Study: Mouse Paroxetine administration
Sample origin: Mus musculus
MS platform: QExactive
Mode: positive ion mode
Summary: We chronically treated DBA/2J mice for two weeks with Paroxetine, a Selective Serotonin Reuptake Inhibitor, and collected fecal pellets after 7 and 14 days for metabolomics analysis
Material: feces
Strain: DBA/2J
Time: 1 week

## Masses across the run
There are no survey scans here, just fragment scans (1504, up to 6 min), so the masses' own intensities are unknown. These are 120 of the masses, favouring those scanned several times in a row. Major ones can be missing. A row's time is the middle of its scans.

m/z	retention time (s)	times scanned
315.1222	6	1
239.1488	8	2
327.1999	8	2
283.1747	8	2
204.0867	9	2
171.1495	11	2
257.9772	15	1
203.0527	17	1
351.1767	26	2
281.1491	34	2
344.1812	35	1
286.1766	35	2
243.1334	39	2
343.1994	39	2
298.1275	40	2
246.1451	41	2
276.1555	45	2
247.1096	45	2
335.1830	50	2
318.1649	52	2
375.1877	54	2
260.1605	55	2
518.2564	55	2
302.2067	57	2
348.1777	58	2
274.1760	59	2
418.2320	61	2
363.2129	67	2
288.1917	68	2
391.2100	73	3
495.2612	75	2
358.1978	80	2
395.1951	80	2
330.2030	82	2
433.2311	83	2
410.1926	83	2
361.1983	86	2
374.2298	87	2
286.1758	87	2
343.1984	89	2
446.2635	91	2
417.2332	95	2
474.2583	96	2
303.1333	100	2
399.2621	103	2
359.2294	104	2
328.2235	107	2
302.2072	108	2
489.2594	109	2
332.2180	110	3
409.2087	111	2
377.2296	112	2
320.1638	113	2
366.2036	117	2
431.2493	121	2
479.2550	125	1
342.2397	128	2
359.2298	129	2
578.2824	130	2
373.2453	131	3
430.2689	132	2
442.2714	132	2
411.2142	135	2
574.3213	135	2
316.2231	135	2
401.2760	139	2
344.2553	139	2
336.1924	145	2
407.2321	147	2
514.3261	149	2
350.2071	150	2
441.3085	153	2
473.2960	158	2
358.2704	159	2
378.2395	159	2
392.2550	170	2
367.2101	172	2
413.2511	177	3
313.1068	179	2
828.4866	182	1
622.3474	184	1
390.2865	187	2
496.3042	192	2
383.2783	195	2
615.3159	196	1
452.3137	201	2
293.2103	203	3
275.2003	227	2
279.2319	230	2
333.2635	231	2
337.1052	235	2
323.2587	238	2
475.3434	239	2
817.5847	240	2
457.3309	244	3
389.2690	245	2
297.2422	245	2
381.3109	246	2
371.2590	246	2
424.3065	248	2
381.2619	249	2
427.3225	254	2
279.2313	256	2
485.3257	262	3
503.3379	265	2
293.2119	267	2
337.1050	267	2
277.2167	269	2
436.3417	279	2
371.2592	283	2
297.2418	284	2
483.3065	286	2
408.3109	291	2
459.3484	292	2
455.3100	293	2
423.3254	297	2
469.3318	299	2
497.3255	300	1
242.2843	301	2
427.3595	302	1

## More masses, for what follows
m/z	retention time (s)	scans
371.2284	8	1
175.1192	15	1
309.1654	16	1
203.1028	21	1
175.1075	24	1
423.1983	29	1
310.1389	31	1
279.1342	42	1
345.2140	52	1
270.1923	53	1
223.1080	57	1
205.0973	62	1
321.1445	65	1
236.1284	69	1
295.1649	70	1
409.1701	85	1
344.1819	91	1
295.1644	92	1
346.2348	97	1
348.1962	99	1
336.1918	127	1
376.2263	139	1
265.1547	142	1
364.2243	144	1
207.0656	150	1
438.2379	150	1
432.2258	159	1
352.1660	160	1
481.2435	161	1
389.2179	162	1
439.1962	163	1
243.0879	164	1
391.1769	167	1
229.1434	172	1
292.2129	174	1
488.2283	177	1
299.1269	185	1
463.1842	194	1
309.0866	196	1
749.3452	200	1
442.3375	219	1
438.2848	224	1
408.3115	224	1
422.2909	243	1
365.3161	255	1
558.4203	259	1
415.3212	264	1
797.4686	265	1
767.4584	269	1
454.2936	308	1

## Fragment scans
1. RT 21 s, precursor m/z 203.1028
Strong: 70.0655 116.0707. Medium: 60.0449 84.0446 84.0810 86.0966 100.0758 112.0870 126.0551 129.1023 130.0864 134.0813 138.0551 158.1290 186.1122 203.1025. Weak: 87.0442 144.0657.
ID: Tentatively Ser-Pro, NC(CO)C(=O)N1CCCC1C(=O)O or a related isomer (C8H14N2O4, [M+H]+). Class: Carboxylic acids and derivatives.
Assigned peaks:
m/z 60.0449 C2H6NO+
m/z 70.0655 C4H8N+
m/z 84.0446 C4H6NO+
m/z 84.0810 C5H10N+
m/z 86.0966 C5H12N+
m/z 87.0442 C4H7O2+
m/z 100.0758 C5H10NO+
m/z 116.0707 C5H10NO2+
m/z 126.0551 C6H8NO2+
m/z 129.1023 C6H13N2O+
m/z 130.0864 C6H12NO2+
m/z 134.0813 C5H12NO3+
m/z 138.0551 C7H8NO2+
m/z 144.0657 C6H10NO3+
m/z 203.1025 C8H15N2O4+ (precursor)

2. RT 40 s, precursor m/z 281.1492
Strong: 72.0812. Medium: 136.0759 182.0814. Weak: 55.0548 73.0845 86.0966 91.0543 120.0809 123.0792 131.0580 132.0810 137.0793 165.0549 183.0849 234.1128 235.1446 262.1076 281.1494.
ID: Level 2: Val-Tyr | C14H20N2O4 | [M+H]+ | CC(C)C(N)C(=O)NC(Cc1ccc(O)cc1)C(=O)O. Compound class: Carboxylic acids and derivatives.
Assigned peaks:
m/z 55.0548 C4H7+
m/z 72.0812 C4H10N+ valine immonium
m/z 136.0759 C8H10NO+ tyrosine immonium
m/z 165.0549 C9H9O3+
m/z 182.0814 C9H12NO3+
m/z 235.1446 C13H19N2O2+
m/z 281.1494 C14H21N2O4+ (precursor)

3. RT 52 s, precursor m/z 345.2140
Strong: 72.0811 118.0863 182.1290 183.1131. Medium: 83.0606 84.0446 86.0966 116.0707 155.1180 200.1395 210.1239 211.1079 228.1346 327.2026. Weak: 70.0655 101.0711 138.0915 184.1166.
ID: Tentatively Gln-Val-Val, CC(C)C(NC(=O)C(NC(=O)C(N)CCC(N)=O)C(C)C)C(=O)O or a related isomer (C15H28N4O5, [M+H]+).
Assigned peaks:
m/z 70.0655 C4H8N+
m/z 72.0811 C4H10N+
m/z 83.0606 C4H7N2+
m/z 84.0446 C4H6NO+
m/z 86.0966 C5H12N+
m/z 101.0711 C4H9N2O+
m/z 116.0707 C5H10NO2+
m/z 118.0863 C5H12NO2+
m/z 138.0915 C8H12NO+
m/z 155.1180 C8H15N2O+
m/z 182.1290 C9H16N3O+
m/z 183.1131 C9H15N2O2+
m/z 200.1395 C9H18N3O2+
m/z 210.1239 C10H16N3O2+
m/z 211.1079 C10H15N2O3+
m/z 228.1346 C10H18N3O3+
m/z 327.2026 C15H27N4O4+
Structure candidates for C15H28N4O5 [M+H]+, most likely first:
39% Gln-Val-Val, CC(C)C(NC(=O)C(NC(=O)C(N)CCC(N)=O)C(C)C)C(=O)O
61% none of these

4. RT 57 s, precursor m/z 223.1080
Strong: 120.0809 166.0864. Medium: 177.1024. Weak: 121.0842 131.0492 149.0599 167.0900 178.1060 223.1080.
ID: C11H14N2O3, seen as [M+H]+. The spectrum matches Glycyl-L-phenylalanine, NCC(=O)NC(Cc1ccccc1)C(=O)O (MSI level 2). Compound class: Organic acids and derivatives / Carboxylic acids and derivatives.
Assigned peaks:
m/z 131.0492 C9H7O+
m/z 149.0599 C9H9O2+
m/z 166.0864 C9H12NO2+
m/z 177.1024 C10H13N2O+
m/z 223.1080 C11H15N2O3+ (precursor)

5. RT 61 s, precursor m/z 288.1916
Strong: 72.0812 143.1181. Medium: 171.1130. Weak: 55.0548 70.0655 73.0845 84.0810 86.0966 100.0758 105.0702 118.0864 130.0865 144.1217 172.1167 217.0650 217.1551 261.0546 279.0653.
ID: Tentatively Ala-Val-Val, CC(N)C(=O)NC(C(=O)NC(C(=O)O)C(C)C)C(C)C or a related isomer (C13H25N3O4, [M+H]+).
Assigned peaks:
m/z 72.0812 C4H10N+
m/z 118.0864 C5H12NO2+
m/z 143.1181 C7H15N2O+
m/z 171.1130 C8H15N2O2+

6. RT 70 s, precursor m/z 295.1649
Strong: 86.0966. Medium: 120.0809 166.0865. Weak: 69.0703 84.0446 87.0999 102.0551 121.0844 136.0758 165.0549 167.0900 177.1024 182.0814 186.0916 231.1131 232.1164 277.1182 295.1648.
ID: Tentatively H-Leu-Tyr-OH, CC(C)CC(N)C(=O)NC(Cc1ccc(O)cc1)C(=O)O or a related isomer (C15H22N2O4, [M+H]+). Class: Carboxylic acids and derivatives.
Assigned peaks:
m/z 69.0703 C5H9+
m/z 84.0446 C4H6NO+
m/z 86.0966 C5H12N+
m/z 166.0865 C9H12NO2+
m/z 182.0814 C9H12NO3+
m/z 231.1131 C13H15N2O2+
m/z 295.1648 C15H23N2O4+ (precursor)

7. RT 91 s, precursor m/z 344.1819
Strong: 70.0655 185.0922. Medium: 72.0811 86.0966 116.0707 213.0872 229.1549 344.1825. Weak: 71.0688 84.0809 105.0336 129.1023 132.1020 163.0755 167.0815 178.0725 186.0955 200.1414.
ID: Tentatively Asp-Pro-Ile, CCC(C)C(NC(=O)C1CCCN1C(=O)C(N)CC(=O)O)C(=O)O or a related isomer (C15H25N3O6, [M+H]+).
Assigned peaks:
m/z 70.0655 C4H8N+
m/z 72.0811 C4H10N+
m/z 84.0809 C5H10N+
m/z 86.0966 C5H12N+
m/z 105.0336 C7H5O+
m/z 116.0707 C5H10NO2+
m/z 129.1023 C6H13N2O+
m/z 132.1020 C6H14NO2+
m/z 163.0755 C10H11O2+
m/z 167.0815 C8H11N2O2+
m/z 185.0922 C8H13N2O3+
m/z 213.0872 C9H13N2O4+
m/z 229.1549 C11H21N2O3+
m/z 344.1825 C15H26N3O6+ (precursor)
Structure candidates for C15H25N3O6 [M+H]+, most likely first:
24% Asp-Pro-Ile, CCC(C)C(NC(=O)C1CCCN1C(=O)C(N)CC(=O)O)C(=O)O
16% Asp-Pro-Leu, CC(C)CC(NC(=O)C1CCCN1C(=O)C(N)CC(=O)O)C(=O)O
60% none of these

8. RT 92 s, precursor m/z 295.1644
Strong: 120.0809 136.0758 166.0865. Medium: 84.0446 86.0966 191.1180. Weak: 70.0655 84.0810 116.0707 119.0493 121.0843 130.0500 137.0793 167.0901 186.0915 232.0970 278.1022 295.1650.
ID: Level 3: C15H22N2O4 | [M+H]+ | H-Tyr-Leu-OH or isomer | CC(C)CC(NC(=O)C(N)Cc1ccc(O)cc1)C(=O)O. Class: Carboxylic acids and derivatives.
Assigned peaks:
m/z 70.0655 C4H8N+
m/z 84.0446 C4H6NO+
m/z 84.0810 C5H10N+
m/z 86.0966 C5H12N+
m/z 119.0493 C8H7O+
m/z 136.0758 C8H10NO+
m/z 166.0865 C9H12NO2+
m/z 295.1650 C15H23N2O4+ (precursor)

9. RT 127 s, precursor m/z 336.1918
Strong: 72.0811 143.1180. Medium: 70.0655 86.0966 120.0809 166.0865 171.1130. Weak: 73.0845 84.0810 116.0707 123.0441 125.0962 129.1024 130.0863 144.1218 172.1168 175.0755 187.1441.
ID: Tentatively Ala-Val-Phe, CC(N)C(=O)NC(C(=O)NC(Cc1ccccc1)C(=O)O)C(C)C or a related isomer (C17H25N3O4, [M+H]+). Class: Polypeptides.
Assigned peaks:
m/z 70.0655 C4H8N+
m/z 72.0811 C4H10N+
m/z 84.0810 C5H10N+
m/z 86.0966 C5H12N+
m/z 116.0707 C5H10NO2+
m/z 123.0441 C7H7O2+
m/z 143.1180 C7H15N2O+
m/z 166.0865 C9H12NO2+
m/z 171.1130 C8H15N2O2+
m/z 175.0755 C11H11O2+
Structure candidates for C17H25N3O4 [M+H]+, most likely first:
25% Ala-Val-Phe, CC(N)C(=O)NC(C(=O)NC(Cc1ccccc1)C(=O)O)C(C)C
7% Val-Ala-Phe, CC(NC(=O)C(N)C(C)C)C(=O)NC(Cc1ccccc1)C(=O)O
68% none of these

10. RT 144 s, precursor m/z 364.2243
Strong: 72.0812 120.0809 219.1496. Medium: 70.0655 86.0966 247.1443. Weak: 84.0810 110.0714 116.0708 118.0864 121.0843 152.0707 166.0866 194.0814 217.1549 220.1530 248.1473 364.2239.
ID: Tentatively Val-Phe-Val, CC(C)C(N)C(=O)NC(Cc1ccccc1)C(=O)NC(C(=O)O)C(C)C or a related isomer (C19H29N3O4, [M+H]+). Class: Polypeptides.
Assigned peaks:
m/z 70.0655 C4H8N+
m/z 72.0812 C4H10N+
m/z 84.0810 C5H10N+
m/z 86.0966 C5H12N+
m/z 152.0707 C8H10NO2+
m/z 166.0866 C9H12NO2+
m/z 194.0814 C10H12NO3+
m/z 217.1549 C10H21N2O3+
m/z 219.1496 C13H19N2O+
m/z 247.1443 C14H19N2O2+
m/z 364.2239 C19H30N3O4+ (precursor)

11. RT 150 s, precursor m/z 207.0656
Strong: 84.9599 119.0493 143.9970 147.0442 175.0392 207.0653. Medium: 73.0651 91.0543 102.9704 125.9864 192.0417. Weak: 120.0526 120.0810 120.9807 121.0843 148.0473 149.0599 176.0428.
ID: Likely Sinapic acid, COc1cc(C=CC(=O)O)cc(OC)c1O (C11H12O5, [M+H-H2O]+). Class: Cinnamic acids and derivatives.
Assigned peaks:
m/z 91.0543 C7H7+ benzyl/tropylium
m/z 119.0493 C8H7O+
m/z 147.0442 C9H7O2+ coumaroyl acylium
m/z 149.0599 C9H9O2+
m/z 175.0392 C10H7O3+
m/z 192.0417 C10H8O4+•
m/z 207.0653 C11H11O4+ (precursor)
Structure candidates for C11H12O5 [M+H-H2O]+, most likely first:
83% Sinapic acid, COc1cc(C=CC(=O)O)cc(OC)c1O
17% none of these

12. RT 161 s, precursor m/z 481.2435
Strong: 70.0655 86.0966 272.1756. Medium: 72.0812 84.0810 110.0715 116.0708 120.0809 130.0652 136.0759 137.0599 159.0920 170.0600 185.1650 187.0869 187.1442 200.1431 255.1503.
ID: Tentatively CCC(C)C(NC(=O)C(N)Cc1c[nH]c2ccccc12)C(=O)NC(Cc1ccc(O)cc1)C(=O)O or a related isomer (C26H32N4O5, [M+H]+).
Assigned peaks:
m/z 70.0655 C4H8N+
m/z 72.0812 C4H10N+
m/z 84.0810 C5H10N+
m/z 86.0966 C5H12N+
m/z 110.0715 C5H8N3+
m/z 116.0708 C5H10NO2+
m/z 130.0652 C9H8N+
m/z 136.0759 C8H10NO+
m/z 137.0599 C8H9O2+
m/z 159.0920 C10H11N2+
m/z 170.0600 C11H8NO+
m/z 185.1650 C10H21N2O+
m/z 187.0869 C11H11N2O+
m/z 187.1442 C9H19N2O2+
m/z 200.1431 C14H18N+
m/z 255.1503 C16H19N2O+
m/z 272.1756 C16H22N3O+
Structure candidates for C26H32N4O5 [M+H]+, most likely first:
9% CCC(C)C(NC(=O)C(N)Cc1c[nH]c2ccccc12)C(=O)NC(Cc1ccc(O)cc1)C(=O)O
4% CC(C)CC(N)C(=O)NC(Cc1c[nH]c2ccccc12)C(=O)NC(Cc1ccc(O)cc1)C(=O)O
87% none of these

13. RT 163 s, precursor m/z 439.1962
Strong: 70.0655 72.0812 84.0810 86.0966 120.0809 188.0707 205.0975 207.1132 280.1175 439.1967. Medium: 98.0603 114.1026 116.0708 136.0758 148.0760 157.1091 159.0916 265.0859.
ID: Tentatively NC(Cc1ccccc1)C(=O)NC(CO)C(=O)NC(Cc1c[nH]c2ccccc12)C(=O)O or a related isomer (C23H26N4O5, [M+H]+).
Assigned peaks:
m/z 70.0655 C4H8N+
m/z 72.0812 C4H10N+
m/z 84.0810 C5H10N+
m/z 86.0966 C5H12N+
m/z 98.0603 C5H8NO+
m/z 114.1026 C5H12N3+
m/z 116.0708 C5H10NO2+
m/z 136.0758 C8H10NO+
m/z 148.0760 C9H10NO+
m/z 157.1091 C6H13N4O+
m/z 159.0916 C10H11N2+
m/z 188.0707 C11H10NO2+
m/z 205.0975 C11H13N2O2+
m/z 207.1132 C11H15N2O2+
m/z 265.0859 C17H13O3+
m/z 280.1175 C14H18NO5+
m/z 439.1967 C23H27N4O5+ (precursor)
Structure candidates for C23H26N4O5 [M+H]+, most likely first:
11% NC(CO)C(=O)NC(Cc1ccccc1)C(=O)NC(Cc1c[nH]c2ccccc12)C(=O)O
11% NC(Cc1ccccc1)C(=O)NC(CO)C(=O)NC(Cc1c[nH]c2ccccc12)C(=O)O
78% none of these

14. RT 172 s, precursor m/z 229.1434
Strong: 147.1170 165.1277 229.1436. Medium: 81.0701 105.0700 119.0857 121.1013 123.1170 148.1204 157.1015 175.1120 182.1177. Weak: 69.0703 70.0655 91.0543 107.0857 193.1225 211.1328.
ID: C12H20O4, [M+H]+: FA 12:2;O2 or an isomer (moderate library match). Belongs to fatty acid.
Assigned peaks:
m/z 69.0703 C5H9+
m/z 81.0701 C6H9+
m/z 91.0543 C7H7+
m/z 105.0700 C8H9+
m/z 107.0857 C8H11+
m/z 119.0857 C9H11+
m/z 121.1013 C9H13+
m/z 123.1170 C9H15+
m/z 147.1170 C11H15+
m/z 157.1015 C12H13+
m/z 165.1277 C11H17O+
m/z 175.1120 C12H15O+
m/z 193.1225 C12H17O2+
m/z 229.1436 C12H21O4+ (precursor)

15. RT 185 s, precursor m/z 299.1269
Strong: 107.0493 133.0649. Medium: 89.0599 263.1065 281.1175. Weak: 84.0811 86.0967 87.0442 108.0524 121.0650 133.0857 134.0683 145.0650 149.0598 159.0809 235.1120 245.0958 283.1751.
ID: C18H18O4, [M+H]+: Enterolactone or an isomer (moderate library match). c1ccc(CC2COC(=O)C2Cc2cccc(O)c2)cc1O. Compound class: Lignans, neolignans and related compounds > Furanoid lignans.
Assigned peaks:
m/z 107.0493 C7H7O+
m/z 121.0650 C8H9O+
m/z 133.0649 C9H9O+
m/z 145.0650 C10H9O+
m/z 149.0598 C9H9O2+
m/z 159.0809 C11H11O+
m/z 235.1120 C17H15O+
m/z 245.0958 C18H13O+
m/z 263.1065 C18H15O2+
m/z 281.1175 C18H17O3+

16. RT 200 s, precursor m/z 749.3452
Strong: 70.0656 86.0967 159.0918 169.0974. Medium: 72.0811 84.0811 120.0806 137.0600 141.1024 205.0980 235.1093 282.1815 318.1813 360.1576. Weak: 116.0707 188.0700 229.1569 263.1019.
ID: Tentatively CSCCC(NC(=O)C(Cc1c[nH]c2ccccc12)NC(=O)C(Cc1c[nH]c2ccccc12)NC(=O)C(C)NC(=O)C(NC(=O)CN)C(C)C)C(=O)O or a related isomer (C37H48N8O7S, [M+H]+). Class: Polypeptides. This scan alone may not settle the call.
Assigned peaks:
m/z 70.0656 C4H8N+
m/z 72.0811 C4H10N+
m/z 84.0811 C5H10N+
m/z 86.0967 C5H12N+
m/z 116.0707 C5H10NO2+
m/z 141.1024 C7H13N2O+
m/z 159.0918 C10H11N2+
m/z 188.0700 C11H10NO2+
m/z 263.1019 C13H15N2O4+
m/z 282.1815 C14H24N3O3+
m/z 318.1813 C17H24N3O3+
Structure candidates for C37H48N8O7S [M+H]+, most likely first:
20% CSCCC(NC(=O)C(Cc1c[nH]c2ccccc12)NC(=O)C(Cc1c[nH]c2ccccc12)NC(=O)C(C)NC(=O)C(NC(=O)CN)C(C)C)C(=O)O
80% none of these

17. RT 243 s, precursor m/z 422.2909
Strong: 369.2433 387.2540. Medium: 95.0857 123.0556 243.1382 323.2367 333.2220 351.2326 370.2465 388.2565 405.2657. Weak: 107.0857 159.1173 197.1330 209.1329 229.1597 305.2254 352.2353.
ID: Tentatively 3a-7,12-diketo-cholanic-acid, CC(CCC(=O)O)C1CCC2C3C(=O)CC4CC(O)CCC4(C)C3CC(=O)C12C or a related isomer (C24H36O5, [M+NH4]+). Class: Steroids and steroid derivatives.
Assigned peaks:
m/z 95.0857 C7H11+
m/z 107.0857 C8H11+
m/z 159.1173 C12H15+
m/z 197.1330 C15H17+
m/z 209.1329 C16H17+
m/z 229.1597 C16H21O+
m/z 305.2254 C23H29+
m/z 323.2367 C23H31O+
m/z 333.2220 C24H29O+
m/z 351.2326 C24H31O2+
m/z 369.2433 C24H33O3+
m/z 387.2540 C24H35O4+
m/z 405.2657 C24H37O5+
Structure candidates for C24H36O5 [M+NH4]+, most likely first:
45% 3a-7,12-diketo-cholanic-acid, CC(CCC(=O)O)C1CCC2C3C(=O)CC4CC(O)CCC4(C)C3CC(=O)C12C
55% none of these

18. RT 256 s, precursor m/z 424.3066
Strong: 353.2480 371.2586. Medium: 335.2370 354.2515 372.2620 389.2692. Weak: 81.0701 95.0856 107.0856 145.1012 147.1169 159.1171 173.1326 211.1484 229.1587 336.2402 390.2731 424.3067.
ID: [M+NH4]+ of C24H38O5; probably 3-Dehydrocholic acid, CC(CCC(=O)O)C1CCC2C3C(O)CC4CC(=O)CCC4(C)C3CC(O)C12C or a near isomer. Class: Steroids and steroid derivatives.
Assigned peaks:
m/z 81.0701 C6H9+
m/z 95.0856 C7H11+
m/z 107.0856 C8H11+
m/z 145.1012 C11H13+
m/z 147.1169 C11H15+
m/z 159.1171 C12H15+
m/z 173.1326 C13H17+
m/z 211.1484 C16H19+
m/z 229.1587 C16H21O+
m/z 335.2370 C24H31O+
m/z 353.2480 C24H33O2+
m/z 371.2586 C24H35O3+
m/z 389.2692 C24H37O4+
m/z 424.3067 C24H42NO5+ (precursor)
Structure candidates for C24H38O5 [M+NH4]+, most likely first:
19% 3-Dehydrocholic acid, CC(CCC(=O)O)C1CCC2C3C(O)CC4CC(=O)CCC4(C)C3CC(O)C12C
81% none of these

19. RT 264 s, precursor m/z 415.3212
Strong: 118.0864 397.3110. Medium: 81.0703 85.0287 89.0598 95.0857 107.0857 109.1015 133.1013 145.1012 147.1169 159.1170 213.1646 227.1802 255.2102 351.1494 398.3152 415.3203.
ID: [M+H-2H2O]+ of C27H46O5; probably trihydroxycholestanoic acid, CC(CCCC(C)C1CCC2C3C(O)CC4CC(O)CCC4(C)C3CC(O)C12C)C(=O)O or a near isomer. Class: Steroids and steroid derivatives.
Assigned peaks:
m/z 81.0703 C6H9+
m/z 85.0287 C4H5O2+
m/z 95.0857 C7H11+
m/z 107.0857 C8H11+
m/z 109.1015 C8H13+
m/z 133.1013 C10H13+
m/z 145.1012 C11H13+
m/z 147.1169 C11H15+
m/z 159.1170 C12H15+
m/z 213.1646 C16H21+
m/z 227.1802 C17H23+
m/z 255.2102 C19H27+
m/z 397.3110 C27H41O2+
m/z 415.3203 C27H43O3+ (precursor)
Structure candidates for C27H46O5 [M+H-2H2O]+, most likely first:
20% trihydroxycholestanoic acid, CC(CCCC(C)C1CCC2C3C(O)CC4CC(O)CCC4(C)C3CC(O)C12C)C(=O)O
6% CC(CCCC(C)C1CC(O)C2C3C(O)CC4CC(O)CCC4(C)C3CCC12C)C(=O)O
4% CCC1C(O)C2C(CC(O)C3(C)C(C(C)CC(C)C(=O)O)CCC23)C2(C)CCC(O)CC12
70% none of these

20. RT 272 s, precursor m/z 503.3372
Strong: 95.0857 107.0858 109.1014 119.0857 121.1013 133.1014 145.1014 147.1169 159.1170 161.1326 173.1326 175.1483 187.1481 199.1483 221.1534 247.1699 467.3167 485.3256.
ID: Tentative: ilexgeninA (C30H46O6, [M+H]+), CC1CCC2(C(=O)O)CCC3(C)C(=CCC4C5(C)CCC(O)C(C)(C(=O)O)C5CCC43C)C2C1(C)O, or a close isomer. (Lipids and lipid-like molecules / Prenol lipids).
Assigned peaks:
m/z 95.0857 C7H11+
m/z 107.0858 C8H11+
m/z 109.1014 C8H13+
m/z 119.0857 C9H11+
m/z 121.1013 C9H13+
m/z 133.1014 C10H13+
m/z 145.1014 C11H13+
m/z 147.1169 C11H15+
m/z 159.1170 C12H15+
m/z 161.1326 C12H17+
m/z 173.1326 C13H17+
m/z 175.1483 C13H19+
m/z 187.1481 C14H19+
m/z 199.1483 C15H19+
m/z 221.1534 C14H21O2+
m/z 247.1699 C16H23O2+
m/z 467.3167 C30H43O4+
m/z 485.3256 C30H45O5+

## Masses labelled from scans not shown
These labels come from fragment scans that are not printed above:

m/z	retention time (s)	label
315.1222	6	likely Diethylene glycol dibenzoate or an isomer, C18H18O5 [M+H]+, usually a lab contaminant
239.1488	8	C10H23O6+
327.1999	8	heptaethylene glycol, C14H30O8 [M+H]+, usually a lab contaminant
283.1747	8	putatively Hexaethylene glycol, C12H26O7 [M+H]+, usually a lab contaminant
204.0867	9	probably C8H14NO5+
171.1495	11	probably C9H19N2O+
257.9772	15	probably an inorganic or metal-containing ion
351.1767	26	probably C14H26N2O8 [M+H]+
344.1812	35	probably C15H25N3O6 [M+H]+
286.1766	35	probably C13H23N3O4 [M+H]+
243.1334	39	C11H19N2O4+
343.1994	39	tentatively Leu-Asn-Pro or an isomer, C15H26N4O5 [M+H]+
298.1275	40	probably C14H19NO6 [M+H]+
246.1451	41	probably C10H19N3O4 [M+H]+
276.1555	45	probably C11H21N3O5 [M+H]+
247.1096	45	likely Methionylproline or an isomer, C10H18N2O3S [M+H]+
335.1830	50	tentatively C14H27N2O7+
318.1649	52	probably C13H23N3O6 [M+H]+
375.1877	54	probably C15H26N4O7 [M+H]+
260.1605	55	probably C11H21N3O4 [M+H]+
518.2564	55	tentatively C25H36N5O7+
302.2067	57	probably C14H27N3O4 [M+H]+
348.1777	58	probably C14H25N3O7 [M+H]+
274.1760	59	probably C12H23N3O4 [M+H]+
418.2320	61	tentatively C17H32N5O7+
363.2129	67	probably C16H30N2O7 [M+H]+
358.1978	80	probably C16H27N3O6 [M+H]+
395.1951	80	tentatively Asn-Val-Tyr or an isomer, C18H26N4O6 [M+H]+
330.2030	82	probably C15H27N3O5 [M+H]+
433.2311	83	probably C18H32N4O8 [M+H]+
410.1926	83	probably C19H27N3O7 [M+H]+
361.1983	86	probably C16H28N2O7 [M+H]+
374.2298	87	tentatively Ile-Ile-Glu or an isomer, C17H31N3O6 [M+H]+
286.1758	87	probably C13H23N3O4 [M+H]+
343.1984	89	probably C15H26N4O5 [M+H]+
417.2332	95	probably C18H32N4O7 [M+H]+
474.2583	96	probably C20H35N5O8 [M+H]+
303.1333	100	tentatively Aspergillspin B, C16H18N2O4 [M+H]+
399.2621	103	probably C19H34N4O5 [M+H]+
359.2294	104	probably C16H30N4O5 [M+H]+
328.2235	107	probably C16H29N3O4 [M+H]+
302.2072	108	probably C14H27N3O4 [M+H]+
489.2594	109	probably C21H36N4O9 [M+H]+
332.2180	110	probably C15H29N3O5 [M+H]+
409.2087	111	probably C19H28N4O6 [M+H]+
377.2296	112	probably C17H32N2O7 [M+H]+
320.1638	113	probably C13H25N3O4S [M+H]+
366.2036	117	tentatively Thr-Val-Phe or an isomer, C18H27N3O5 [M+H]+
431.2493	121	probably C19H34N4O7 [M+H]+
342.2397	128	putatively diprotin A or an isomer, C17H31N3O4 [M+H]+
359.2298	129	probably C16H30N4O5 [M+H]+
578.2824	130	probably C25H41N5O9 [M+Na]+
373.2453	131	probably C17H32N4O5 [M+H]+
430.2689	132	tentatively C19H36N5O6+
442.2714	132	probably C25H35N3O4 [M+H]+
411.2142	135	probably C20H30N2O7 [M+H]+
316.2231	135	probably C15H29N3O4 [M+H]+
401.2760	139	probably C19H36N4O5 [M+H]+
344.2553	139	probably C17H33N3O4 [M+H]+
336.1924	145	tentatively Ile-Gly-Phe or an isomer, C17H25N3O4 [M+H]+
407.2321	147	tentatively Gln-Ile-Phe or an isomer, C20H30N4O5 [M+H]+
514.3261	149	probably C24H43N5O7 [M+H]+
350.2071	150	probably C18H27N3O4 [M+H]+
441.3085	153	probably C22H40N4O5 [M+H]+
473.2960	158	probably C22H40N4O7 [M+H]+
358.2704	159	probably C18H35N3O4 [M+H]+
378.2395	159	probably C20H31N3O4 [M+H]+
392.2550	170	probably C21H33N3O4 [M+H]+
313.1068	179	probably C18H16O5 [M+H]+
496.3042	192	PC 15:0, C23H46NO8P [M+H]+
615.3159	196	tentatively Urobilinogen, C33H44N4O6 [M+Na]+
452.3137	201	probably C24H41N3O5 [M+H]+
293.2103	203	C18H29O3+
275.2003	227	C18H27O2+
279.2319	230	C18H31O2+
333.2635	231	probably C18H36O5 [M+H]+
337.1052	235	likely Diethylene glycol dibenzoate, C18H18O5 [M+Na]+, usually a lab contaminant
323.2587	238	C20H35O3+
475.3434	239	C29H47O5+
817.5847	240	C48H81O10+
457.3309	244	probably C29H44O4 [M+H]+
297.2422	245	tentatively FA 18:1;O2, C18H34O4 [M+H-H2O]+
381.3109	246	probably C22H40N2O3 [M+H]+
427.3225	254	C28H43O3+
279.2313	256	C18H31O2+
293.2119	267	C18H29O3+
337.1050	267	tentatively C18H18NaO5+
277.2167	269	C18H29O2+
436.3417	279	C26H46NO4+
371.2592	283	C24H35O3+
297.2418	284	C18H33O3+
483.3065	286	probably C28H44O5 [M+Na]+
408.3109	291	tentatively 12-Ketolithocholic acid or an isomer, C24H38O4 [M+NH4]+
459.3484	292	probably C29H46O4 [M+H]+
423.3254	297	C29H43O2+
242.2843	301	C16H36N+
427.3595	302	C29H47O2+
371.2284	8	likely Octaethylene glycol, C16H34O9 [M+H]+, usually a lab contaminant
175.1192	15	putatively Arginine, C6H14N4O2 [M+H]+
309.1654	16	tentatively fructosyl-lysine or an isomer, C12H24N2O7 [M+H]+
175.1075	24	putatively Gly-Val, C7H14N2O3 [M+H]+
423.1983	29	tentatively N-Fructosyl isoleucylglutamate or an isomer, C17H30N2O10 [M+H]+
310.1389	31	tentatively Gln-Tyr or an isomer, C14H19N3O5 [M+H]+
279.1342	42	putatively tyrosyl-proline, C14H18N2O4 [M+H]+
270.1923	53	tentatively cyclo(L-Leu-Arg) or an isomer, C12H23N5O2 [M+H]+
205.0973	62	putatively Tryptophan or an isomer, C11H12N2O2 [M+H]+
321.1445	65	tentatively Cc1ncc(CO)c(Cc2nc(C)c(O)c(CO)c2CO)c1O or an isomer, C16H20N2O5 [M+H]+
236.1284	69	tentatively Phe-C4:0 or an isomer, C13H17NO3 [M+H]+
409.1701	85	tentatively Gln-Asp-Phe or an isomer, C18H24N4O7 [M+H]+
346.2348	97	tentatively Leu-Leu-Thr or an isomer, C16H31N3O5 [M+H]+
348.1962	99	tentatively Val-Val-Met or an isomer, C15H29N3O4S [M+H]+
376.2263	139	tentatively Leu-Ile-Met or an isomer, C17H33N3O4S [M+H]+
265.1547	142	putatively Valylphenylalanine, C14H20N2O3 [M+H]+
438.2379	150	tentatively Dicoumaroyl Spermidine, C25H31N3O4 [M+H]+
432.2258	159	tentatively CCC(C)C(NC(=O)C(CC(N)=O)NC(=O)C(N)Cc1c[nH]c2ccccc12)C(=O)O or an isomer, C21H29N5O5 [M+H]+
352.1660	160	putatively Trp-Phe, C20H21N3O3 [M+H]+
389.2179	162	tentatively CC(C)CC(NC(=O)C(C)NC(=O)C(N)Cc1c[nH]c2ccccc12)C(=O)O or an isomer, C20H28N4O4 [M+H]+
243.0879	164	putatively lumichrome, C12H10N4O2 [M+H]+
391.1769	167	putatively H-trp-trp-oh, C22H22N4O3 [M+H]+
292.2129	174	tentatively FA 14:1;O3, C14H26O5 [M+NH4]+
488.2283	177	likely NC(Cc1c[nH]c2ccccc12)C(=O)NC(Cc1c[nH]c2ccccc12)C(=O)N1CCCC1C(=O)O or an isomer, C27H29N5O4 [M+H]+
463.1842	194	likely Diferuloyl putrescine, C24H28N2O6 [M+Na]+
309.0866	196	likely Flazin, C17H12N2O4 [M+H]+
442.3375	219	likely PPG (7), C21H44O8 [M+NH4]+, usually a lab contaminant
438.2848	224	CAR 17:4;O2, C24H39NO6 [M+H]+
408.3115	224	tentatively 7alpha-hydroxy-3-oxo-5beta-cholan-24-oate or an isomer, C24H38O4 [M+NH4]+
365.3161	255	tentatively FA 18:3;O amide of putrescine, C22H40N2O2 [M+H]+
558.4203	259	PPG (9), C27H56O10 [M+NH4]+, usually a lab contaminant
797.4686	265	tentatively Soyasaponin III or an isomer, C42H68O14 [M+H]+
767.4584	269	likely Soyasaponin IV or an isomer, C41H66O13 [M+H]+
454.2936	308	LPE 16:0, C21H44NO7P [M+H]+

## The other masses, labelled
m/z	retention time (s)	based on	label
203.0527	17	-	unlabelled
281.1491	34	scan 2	putatively Val-Tyr, C14H20N2O4 [M+H]+
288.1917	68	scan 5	tentatively Ala-Val-Val or an isomer, C13H25N3O4 [M+H]+
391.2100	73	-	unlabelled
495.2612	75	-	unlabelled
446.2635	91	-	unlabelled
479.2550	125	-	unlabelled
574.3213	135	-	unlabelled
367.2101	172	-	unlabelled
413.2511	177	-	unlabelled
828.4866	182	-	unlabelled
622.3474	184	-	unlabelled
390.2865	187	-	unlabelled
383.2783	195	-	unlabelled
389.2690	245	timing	probably [M+H-H2O]+ of the molecule that gives 424.3065 (likely 3-Dehydrocholic acid or an isomer)
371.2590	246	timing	probably [M+H-2H2O]+ of the molecule that gives 424.3065 (likely 3-Dehydrocholic acid or an isomer)
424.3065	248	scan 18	likely 3-Dehydrocholic acid or an isomer, C24H38O5 [M+NH4]+
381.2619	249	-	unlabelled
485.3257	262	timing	probably [M+H-H2O]+ of the molecule that gives 503.3379 (tentatively ilexgeninA or an isomer)
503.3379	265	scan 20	tentatively ilexgeninA or an isomer, C30H46O6 [M+H]+
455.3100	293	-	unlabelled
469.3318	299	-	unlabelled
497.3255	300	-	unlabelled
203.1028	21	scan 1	tentatively Ser-Pro or an isomer, C8H14N2O4 [M+H]+
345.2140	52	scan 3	tentatively Gln-Val-Val or an isomer, C15H28N4O5 [M+H]+
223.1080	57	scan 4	putatively Glycyl-L-phenylalanine, C11H14N2O3 [M+H]+
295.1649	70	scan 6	tentatively H-Leu-Tyr-OH or an isomer, C15H22N2O4 [M+H]+
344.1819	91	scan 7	tentatively Asp-Pro-Ile or an isomer, C15H25N3O6 [M+H]+
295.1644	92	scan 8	tentatively H-Tyr-Leu-OH or an isomer, C15H22N2O4 [M+H]+
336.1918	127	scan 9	tentatively Ala-Val-Phe or an isomer, C17H25N3O4 [M+H]+
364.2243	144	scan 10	tentatively Val-Phe-Val or an isomer, C19H29N3O4 [M+H]+
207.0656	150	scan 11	likely Sinapic acid, C11H12O5 [M+H-H2O]+
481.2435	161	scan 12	tentatively CCC(C)C(NC(=O)C(N)Cc1c[nH]c2ccccc12)C(=O)NC(Cc1ccc(O)cc1)C(=O)O or an isomer, C26H32N4O5 [M+H]+
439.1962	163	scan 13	tentatively NC(Cc1ccccc1)C(=O)NC(CO)C(=O)NC(Cc1c[nH]c2ccccc12)C(=O)O or an isomer, C23H26N4O5 [M+H]+
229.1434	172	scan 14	tentatively FA 12:2;O2 or an isomer, C12H20O4 [M+H]+
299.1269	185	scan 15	tentatively Enterolactone or an isomer, C18H18O4 [M+H]+
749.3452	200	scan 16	tentatively CSCCC(NC(=O)C(Cc1c[nH]c2ccccc12)NC(=O)C(Cc1c[nH]c2ccccc12)NC(=O)C(C)NC(=O)C(NC(=O)CN)C(C)C)C(=O)O or an isomer, C37H48N8O7S [M+H]+
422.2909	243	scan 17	tentatively 3a-7,12-diketo-cholanic-acid or an isomer, C24H36O5 [M+NH4]+
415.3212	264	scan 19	likely trihydroxycholestanoic acid or an isomer, C27H46O5 [M+H-2H2O]+

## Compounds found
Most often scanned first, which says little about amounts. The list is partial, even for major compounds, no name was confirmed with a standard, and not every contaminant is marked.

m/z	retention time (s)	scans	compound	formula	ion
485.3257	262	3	tentatively ilexgeninA or an isomer	C30H46O6	probably [M+H-H2O]+
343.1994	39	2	tentatively Leu-Asn-Pro or an isomer	C15H26N4O5	[M+H]+
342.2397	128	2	putatively diprotin A or an isomer	C17H31N3O4	[M+H]+
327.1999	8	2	heptaethylene glycol, usually a lab contaminant	C14H30O8	[M+H]+
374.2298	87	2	tentatively Ile-Ile-Glu or an isomer	C17H31N3O6	[M+H]+
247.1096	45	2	likely Methionylproline or an isomer	C10H18N2O3S	[M+H]+
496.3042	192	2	PC 15:0	C23H46NO8P	[M+H]+
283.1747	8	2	putatively Hexaethylene glycol, usually a lab contaminant	C12H26O7	[M+H]+
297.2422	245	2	tentatively FA 18:1;O2	C18H34O4	[M+H-H2O]+
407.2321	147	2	tentatively Gln-Ile-Phe or an isomer	C20H30N4O5	[M+H]+
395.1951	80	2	tentatively Asn-Val-Tyr or an isomer	C18H26N4O6	[M+H]+
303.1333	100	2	tentatively Aspergillspin B	C16H18N2O4	[M+H]+
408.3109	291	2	tentatively 12-Ketolithocholic acid or an isomer	C24H38O4	[M+NH4]+
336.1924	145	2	tentatively Ile-Gly-Phe or an isomer	C17H25N3O4	[M+H]+
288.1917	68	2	tentatively Ala-Val-Val or an isomer	C13H25N3O4	[M+H]+
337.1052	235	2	likely Diethylene glycol dibenzoate, usually a lab contaminant	C18H18O5	[M+Na]+
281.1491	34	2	putatively Val-Tyr	C14H20N2O4	[M+H]+
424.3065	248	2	likely 3-Dehydrocholic acid or an isomer	C24H38O5	[M+NH4]+
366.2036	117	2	tentatively Thr-Val-Phe or an isomer	C18H27N3O5	[M+H]+
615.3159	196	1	tentatively Urobilinogen	C33H44N4O6	[M+Na]+
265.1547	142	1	putatively Valylphenylalanine	C14H20N2O3	[M+H]+
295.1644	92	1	tentatively H-Tyr-Leu-OH or an isomer	C15H22N2O4	[M+H]+
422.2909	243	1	tentatively 3a-7,12-diketo-cholanic-acid or an isomer	C24H36O5	[M+NH4]+
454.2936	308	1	LPE 16:0	C21H44NO7P	[M+H]+
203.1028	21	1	tentatively Ser-Pro or an isomer	C8H14N2O4	[M+H]+
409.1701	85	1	tentatively Gln-Asp-Phe or an isomer	C18H24N4O7	[M+H]+
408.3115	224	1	tentatively 7alpha-hydroxy-3-oxo-5beta-cholan-24-oate or an isomer	C24H38O4	[M+NH4]+
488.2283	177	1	likely NC(Cc1c[nH]c2ccccc12)C(=O)NC(Cc1c[nH]c2ccccc12)C(=O)N1CCCC1C(=O)O or an isomer	C27H29N5O4	[M+H]+
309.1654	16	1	tentatively fructosyl-lysine or an isomer	C12H24N2O7	[M+H]+
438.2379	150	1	tentatively Dicoumaroyl Spermidine	C25H31N3O4	[M+H]+
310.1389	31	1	tentatively Gln-Tyr or an isomer	C14H19N3O5	[M+H]+
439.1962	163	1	tentatively NC(Cc1ccccc1)C(=O)NC(CO)C(=O)NC(Cc1c[nH]c2ccccc12)C(=O)O or an isomer	C23H26N4O5	[M+H]+
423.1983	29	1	tentatively N-Fructosyl isoleucylglutamate or an isomer	C17H30N2O10	[M+H]+
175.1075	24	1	putatively Gly-Val	C7H14N2O3	[M+H]+
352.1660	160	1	putatively Trp-Phe	C20H21N3O3	[M+H]+
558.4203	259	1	PPG (9), usually a lab contaminant	C27H56O10	[M+NH4]+
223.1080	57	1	putatively Glycyl-L-phenylalanine	C11H14N2O3	[M+H]+
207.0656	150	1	likely Sinapic acid	C11H12O5	[M+H-H2O]+
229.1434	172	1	tentatively FA 12:2;O2 or an isomer	C12H20O4	[M+H]+
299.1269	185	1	tentatively Enterolactone or an isomer	C18H18O4	[M+H]+
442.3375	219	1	likely PPG (7), usually a lab contaminant	C21H44O8	[M+NH4]+
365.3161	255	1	tentatively FA 18:3;O amide of putrescine	C22H40N2O2	[M+H]+
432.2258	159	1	tentatively CCC(C)C(NC(=O)C(CC(N)=O)NC(=O)C(N)Cc1c[nH]c2ccccc12)C(=O)O or an isomer	C21H29N5O5	[M+H]+
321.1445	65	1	tentatively Cc1ncc(CO)c(Cc2nc(C)c(O)c(CO)c2CO)c1O or an isomer	C16H20N2O5	[M+H]+
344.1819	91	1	tentatively Asp-Pro-Ile or an isomer	C15H25N3O6	[M+H]+
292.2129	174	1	tentatively FA 14:1;O3	C14H26O5	[M+NH4]+
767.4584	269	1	likely Soyasaponin IV or an isomer	C41H66O13	[M+H]+
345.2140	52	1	tentatively Gln-Val-Val or an isomer	C15H28N4O5	[M+H]+
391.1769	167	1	putatively H-trp-trp-oh	C22H22N4O3	[M+H]+
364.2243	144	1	tentatively Val-Phe-Val or an isomer	C19H29N3O4	[M+H]+
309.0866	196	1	likely Flazin	C17H12N2O4	[M+H]+
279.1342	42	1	putatively tyrosyl-proline	C14H18N2O4	[M+H]+
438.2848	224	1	CAR 17:4;O2	C24H39NO6	[M+H]+
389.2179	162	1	tentatively CC(C)CC(NC(=O)C(C)NC(=O)C(N)Cc1c[nH]c2ccccc12)C(=O)O or an isomer	C20H28N4O4	[M+H]+
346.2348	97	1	tentatively Leu-Leu-Thr or an isomer	C16H31N3O5	[M+H]+
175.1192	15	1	putatively Arginine	C6H14N4O2	[M+H]+
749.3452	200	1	tentatively CSCCC(NC(=O)C(Cc1c[nH]c2ccccc12)NC(=O)C(Cc1c[nH]c2ccccc12)NC(=O)C(C)NC(=O)C(NC(=O)CN)C(C)C)C(=O)O or an isomer	C37H48N8O7S	[M+H]+
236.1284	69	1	tentatively Phe-C4:0 or an isomer	C13H17NO3	[M+H]+
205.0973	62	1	putatively Tryptophan or an isomer	C11H12N2O2	[M+H]+
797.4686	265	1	tentatively Soyasaponin III or an isomer	C42H68O14	[M+H]+
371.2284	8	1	likely Octaethylene glycol, usually a lab contaminant	C16H34O9	[M+H]+
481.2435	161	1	tentatively CCC(C)C(NC(=O)C(N)Cc1c[nH]c2ccccc12)C(=O)NC(Cc1ccc(O)cc1)C(=O)O or an isomer	C26H32N4O5	[M+H]+
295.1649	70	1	tentatively H-Leu-Tyr-OH or an isomer	C15H22N2O4	[M+H]+
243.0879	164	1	putatively lumichrome	C12H10N4O2	[M+H]+
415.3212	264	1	likely trihydroxycholestanoic acid or an isomer	C27H46O5	[M+H-2H2O]+
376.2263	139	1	tentatively Leu-Ile-Met or an isomer	C17H33N3O4S	[M+H]+
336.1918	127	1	tentatively Ala-Val-Phe or an isomer	C17H25N3O4	[M+H]+
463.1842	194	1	likely Diferuloyl putrescine	C24H28N2O6	[M+Na]+
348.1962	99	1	tentatively Val-Val-Met or an isomer	C15H29N3O4S	[M+H]+
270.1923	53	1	tentatively cyclo(L-Leu-Arg) or an isomer	C12H23N5O2	[M+H]+